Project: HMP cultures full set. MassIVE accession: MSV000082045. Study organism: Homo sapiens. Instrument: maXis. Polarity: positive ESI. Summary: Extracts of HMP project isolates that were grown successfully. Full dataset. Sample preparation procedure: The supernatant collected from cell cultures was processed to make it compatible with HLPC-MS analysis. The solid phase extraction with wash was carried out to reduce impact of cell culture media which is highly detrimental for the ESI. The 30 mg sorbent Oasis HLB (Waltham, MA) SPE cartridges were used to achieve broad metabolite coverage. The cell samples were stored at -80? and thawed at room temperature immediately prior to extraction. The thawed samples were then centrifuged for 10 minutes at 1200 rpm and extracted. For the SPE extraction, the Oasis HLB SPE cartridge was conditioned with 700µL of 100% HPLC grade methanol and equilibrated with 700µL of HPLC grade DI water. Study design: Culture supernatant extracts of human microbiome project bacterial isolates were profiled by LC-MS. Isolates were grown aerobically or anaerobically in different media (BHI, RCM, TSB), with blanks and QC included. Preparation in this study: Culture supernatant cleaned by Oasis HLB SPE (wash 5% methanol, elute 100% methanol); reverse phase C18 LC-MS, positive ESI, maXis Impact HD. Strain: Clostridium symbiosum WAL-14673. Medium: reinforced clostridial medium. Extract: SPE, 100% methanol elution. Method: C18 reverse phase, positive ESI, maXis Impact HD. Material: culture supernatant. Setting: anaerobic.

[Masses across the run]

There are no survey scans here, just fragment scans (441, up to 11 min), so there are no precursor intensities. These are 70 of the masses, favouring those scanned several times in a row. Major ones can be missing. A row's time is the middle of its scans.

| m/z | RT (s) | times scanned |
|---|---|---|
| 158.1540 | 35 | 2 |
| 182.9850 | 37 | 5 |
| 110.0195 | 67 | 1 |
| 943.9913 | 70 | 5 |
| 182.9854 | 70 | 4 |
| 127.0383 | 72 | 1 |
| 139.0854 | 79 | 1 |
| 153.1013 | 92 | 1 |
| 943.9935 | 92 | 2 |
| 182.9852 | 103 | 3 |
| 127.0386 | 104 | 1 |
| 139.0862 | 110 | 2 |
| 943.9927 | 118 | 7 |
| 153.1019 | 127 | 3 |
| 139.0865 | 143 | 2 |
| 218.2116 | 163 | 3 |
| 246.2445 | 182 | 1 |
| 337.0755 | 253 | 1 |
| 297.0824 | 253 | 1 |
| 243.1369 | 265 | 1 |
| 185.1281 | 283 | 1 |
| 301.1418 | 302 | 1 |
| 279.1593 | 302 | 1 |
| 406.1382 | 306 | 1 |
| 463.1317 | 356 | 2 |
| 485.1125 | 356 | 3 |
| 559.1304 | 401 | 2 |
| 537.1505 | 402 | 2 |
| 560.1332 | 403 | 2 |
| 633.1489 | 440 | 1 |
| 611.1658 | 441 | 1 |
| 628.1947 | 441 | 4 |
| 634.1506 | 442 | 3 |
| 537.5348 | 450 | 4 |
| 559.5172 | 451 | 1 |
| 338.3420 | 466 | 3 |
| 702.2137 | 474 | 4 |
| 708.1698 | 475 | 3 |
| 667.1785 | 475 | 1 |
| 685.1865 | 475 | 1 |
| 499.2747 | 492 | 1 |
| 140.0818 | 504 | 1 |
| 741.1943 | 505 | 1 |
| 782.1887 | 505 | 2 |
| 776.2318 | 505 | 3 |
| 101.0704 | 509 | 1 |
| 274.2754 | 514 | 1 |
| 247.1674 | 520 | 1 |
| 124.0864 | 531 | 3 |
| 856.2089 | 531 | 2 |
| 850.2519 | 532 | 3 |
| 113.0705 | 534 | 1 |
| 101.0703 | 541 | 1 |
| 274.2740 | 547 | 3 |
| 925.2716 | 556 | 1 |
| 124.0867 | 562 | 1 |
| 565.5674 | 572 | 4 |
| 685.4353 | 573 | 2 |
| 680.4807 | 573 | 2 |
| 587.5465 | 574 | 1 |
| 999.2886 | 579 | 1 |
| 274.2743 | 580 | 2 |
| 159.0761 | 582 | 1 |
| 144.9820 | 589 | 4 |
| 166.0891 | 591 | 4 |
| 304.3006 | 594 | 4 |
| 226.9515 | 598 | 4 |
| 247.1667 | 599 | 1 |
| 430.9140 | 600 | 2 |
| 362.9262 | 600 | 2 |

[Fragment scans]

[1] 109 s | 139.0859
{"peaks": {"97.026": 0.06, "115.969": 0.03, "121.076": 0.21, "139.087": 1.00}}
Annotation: C7H11N2O+; most likely C7H10N2O as [M+H]+. No structure assigned. (p = 0.90).
Annotated peaks:
121.076 = C7H9N2+ (H2O lost)
139.087 = C7H11N2O+ (precursor)
Chance of each structure for C7H10N2O [M+H]+:
(5-cyclopropyl-1H-imidazol-2-yl)methanol, OCc1ncc(C2CC2)[nH]1 (5%)
(4-amino-5-methyl-3-pyridinyl)methanol, Cc1cncc(CO)c1N (5%)
(2-cyclopropyl-1H-imidazol-5-yl)methanol, OCc1cnc(C2CC2)[nH]1 (4%)
something else (86%)

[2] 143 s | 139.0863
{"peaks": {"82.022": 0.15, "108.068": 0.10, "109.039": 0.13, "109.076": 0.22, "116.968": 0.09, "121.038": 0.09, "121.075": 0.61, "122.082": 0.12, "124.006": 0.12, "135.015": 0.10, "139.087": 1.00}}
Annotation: C7H11N2O+; most likely C7H10N2O as [M+H]+. No structure assigned. A better scan would help confirm this. (p = 0.87).
Annotated peaks:
108.068 = C6H8N2+•
109.039 = C5H5N2O+ (C2H6 lost)
109.076 = C6H9N2+ (CH2O lost)
121.075 = C7H9N2+ (H2O lost)
139.087 = C7H11N2O+ (precursor)
Chance of each structure for C7H10N2O [M+H]+:
2-(3-methylpyrazin-2-yl)ethanol, Cc1nccnc1CCO (27%)
2-(6-methylpyrazin-2-yl)ethanol, Cc1cncc(CCO)n1 (19%)
2-(5-methylpyrazin-2-yl)ethanol, Cc1cnc(CCO)cn1 (4%)
3-(2-methyl-1H-imidazol-5-yl)prop-2-en-1-ol, Cc1ncc(C=CCO)[nH]1 (3%)
something else (47%)

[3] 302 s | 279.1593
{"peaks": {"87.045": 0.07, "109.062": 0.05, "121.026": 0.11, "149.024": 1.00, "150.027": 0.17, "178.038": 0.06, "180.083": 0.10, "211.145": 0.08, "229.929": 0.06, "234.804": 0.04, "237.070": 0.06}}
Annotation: C16H23O4+; most likely C16H22O4 as [M+H]+. No structure assigned. (p = 0.95). Likely class: Benzene and substituted derivatives.
Annotated peaks:
87.045 = C4H7O2+
149.024 = C8H5O3+
Chance of each structure for C16H22O4 [M+H]+:
Dibutyl phthalate, CCCCOC(=O)c1ccccc1C(=O)OCCCC (45%)
Diisobutyl phthalate, CC(C)COC(=O)c1ccccc1C(=O)OCC(C)C (9%)
something else (46%)

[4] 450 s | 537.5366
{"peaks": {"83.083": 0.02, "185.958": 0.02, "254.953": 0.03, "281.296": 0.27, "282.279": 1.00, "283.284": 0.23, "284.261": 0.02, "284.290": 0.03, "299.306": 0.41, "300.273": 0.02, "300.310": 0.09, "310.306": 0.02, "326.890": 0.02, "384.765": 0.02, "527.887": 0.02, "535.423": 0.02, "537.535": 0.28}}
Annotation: [M+H]+ of C34H68N2O2; a weak lead is N-[2-(hexadecanoylamino)ethyl]hexadecanamide, CCCCCCCCCCCCCCCC(=O)NCCNC(=O)CCCCCCCCCCCCCCC or something close to it. (p = 0.66). Likely class: Fatty Acyls.
Annotated peaks:
281.296 = C18H37N2+
282.279 = C18H36NO+
299.306 = C18H39N2O+
537.535 = C34H69N2O2+ (precursor)

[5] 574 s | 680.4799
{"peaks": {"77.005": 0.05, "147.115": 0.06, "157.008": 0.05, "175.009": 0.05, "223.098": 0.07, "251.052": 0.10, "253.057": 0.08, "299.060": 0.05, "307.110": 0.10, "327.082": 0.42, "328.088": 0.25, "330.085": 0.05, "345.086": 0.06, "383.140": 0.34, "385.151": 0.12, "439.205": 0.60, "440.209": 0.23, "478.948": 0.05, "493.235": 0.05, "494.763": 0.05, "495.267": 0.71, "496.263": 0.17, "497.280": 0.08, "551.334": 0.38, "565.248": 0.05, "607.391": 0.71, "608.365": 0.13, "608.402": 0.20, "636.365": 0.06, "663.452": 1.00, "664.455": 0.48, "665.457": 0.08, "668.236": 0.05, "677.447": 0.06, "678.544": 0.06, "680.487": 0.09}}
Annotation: Likely Tris(2,4-di-tert-butylphenyl)phosphate, CC(C)(C)c1ccc(OP(=O)(Oc2ccc(C(C)(C)C)cc2C(C)(C)C)Oc2ccc(C(C)(C)C)cc2C(C)(C)C)c(C(C)(C)C)c1 (C42H63O4P, [M+NH4]+). (p = 0.73). Likely class: Organic phosphoric acids and derivatives.
Annotated peaks:
147.115 = C11H15+
330.085 = C17H17NO4P+
383.140 = C22H24O4P+
439.205 = C26H32O4P+
495.267 = C30H40O4P+
496.263 = C29H39NO4P+
497.280 = C30H42O4P+
607.391 = C38H56O4P+ (C4H11N lost)
663.452 = C42H64O4P+ (NH3 lost)
Chance of each structure for C42H63O4P [M+NH4]+:
Tris(2,4-di-tert-butylphenyl)phosphate, CC(C)(C)c1ccc(OP(=O)(Oc2ccc(C(C)(C)C)cc2C(C)(C)C)Oc2ccc(C(C)(C)C)cc2C(C)(C)C)c(C(C)(C)C)c1 (73%)
something else (27%)

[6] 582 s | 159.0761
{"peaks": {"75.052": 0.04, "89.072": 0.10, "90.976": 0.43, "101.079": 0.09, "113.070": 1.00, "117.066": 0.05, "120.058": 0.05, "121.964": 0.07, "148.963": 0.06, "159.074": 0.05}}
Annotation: C6H11N2O3+; most likely C6H10N2O3 as [M+H]+. No structure assigned. (p = 0.88).
Annotated peaks:
113.070 = C5H9N2O+ (CH2O2 lost)
117.066 = C4H9N2O2+ (C2H2O lost)
Chance of each structure for C6H10N2O3 [M+H]+:
5-hydroxyectoine, CC1=NC(C(=O)O)C(O)CN1 (44%)
something else (56%)

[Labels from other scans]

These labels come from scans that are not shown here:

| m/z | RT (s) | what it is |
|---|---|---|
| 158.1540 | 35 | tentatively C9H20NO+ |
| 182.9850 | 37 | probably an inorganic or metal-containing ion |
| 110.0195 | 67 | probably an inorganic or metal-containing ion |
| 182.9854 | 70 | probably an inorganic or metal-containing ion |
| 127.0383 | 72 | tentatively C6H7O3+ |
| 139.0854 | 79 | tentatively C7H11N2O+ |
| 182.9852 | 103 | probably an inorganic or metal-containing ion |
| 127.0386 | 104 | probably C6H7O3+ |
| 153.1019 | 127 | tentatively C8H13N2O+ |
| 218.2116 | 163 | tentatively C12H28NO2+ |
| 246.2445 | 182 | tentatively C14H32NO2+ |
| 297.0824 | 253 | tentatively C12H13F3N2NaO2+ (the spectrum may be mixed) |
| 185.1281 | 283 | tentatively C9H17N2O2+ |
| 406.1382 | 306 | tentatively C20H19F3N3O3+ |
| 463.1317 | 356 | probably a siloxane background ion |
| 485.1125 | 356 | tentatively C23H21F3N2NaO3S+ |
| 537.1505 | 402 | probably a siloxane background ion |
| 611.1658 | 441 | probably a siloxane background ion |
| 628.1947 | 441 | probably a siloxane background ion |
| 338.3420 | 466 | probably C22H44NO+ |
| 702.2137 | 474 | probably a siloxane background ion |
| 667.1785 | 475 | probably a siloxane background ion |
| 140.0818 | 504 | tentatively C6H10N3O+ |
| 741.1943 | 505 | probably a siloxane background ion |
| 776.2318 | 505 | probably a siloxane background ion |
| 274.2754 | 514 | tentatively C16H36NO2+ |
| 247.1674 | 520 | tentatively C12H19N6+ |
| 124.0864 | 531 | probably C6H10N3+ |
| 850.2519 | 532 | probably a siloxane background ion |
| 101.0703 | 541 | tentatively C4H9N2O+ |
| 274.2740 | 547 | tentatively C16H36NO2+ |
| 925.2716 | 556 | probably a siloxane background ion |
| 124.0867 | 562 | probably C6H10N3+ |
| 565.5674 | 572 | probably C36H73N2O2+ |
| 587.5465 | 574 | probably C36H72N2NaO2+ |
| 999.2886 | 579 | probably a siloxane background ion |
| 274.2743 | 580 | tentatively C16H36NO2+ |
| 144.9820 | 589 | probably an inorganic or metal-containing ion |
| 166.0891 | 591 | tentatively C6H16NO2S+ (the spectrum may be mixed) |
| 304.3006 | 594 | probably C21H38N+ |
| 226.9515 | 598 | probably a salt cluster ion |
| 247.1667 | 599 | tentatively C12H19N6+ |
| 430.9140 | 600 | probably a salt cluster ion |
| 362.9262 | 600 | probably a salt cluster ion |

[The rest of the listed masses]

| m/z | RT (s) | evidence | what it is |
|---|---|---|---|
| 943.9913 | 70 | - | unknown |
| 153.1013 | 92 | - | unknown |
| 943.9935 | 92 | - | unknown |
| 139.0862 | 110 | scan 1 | probably C7H10N2O [M+H]+ |
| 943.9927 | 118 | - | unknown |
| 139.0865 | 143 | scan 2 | probably C7H10N2O [M+H]+ |
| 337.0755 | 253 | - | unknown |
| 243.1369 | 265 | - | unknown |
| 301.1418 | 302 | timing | probably [M+Na]+ of the molecule that gives 279.1593 (C16H22O4) |
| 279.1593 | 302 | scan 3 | probably C16H22O4 [M+H]+ |
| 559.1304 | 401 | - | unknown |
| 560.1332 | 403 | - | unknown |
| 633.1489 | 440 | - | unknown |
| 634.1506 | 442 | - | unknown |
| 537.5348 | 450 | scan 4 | tentatively N-[2-(hexadecanoylamino)ethyl]hexadecanamide or an isomer, C34H68N2O2 [M+H]+, usually a lab contaminant |
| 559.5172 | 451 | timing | probably [M+Na]+ of the molecule that gives 537.5348 (tentatively N-[2-(hexadecanoylamino)ethyl]hexadecanamide or an isomer), usually a lab contaminant |
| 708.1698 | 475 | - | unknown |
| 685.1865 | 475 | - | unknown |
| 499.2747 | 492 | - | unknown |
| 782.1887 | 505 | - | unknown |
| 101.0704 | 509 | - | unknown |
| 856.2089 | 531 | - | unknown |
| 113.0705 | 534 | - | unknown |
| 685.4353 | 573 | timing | probably [M+Na]+ of the molecule that gives 680.4807 (likely Tris(2,4-di-tert-butylphenyl)phosphate), usually a lab contaminant |
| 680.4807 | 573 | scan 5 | likely Tris(2,4-di-tert-butylphenyl)phosphate, C42H63O4P [M+NH4]+, usually a lab contaminant |
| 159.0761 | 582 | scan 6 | probably C6H10N2O3 [M+H]+ |

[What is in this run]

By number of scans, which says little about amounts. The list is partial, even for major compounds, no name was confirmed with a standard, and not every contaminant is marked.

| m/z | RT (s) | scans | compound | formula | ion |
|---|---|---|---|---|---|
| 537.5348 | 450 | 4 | tentatively N-[2-(hexadecanoylamino)ethyl]hexadecanamide or an isomer, usually a lab contaminant | C34H68N2O2 | [M+H]+ |
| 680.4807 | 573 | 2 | likely Tris(2,4-di-tert-butylphenyl)phosphate, usually a lab contaminant | C42H63O4P | [M+NH4]+ |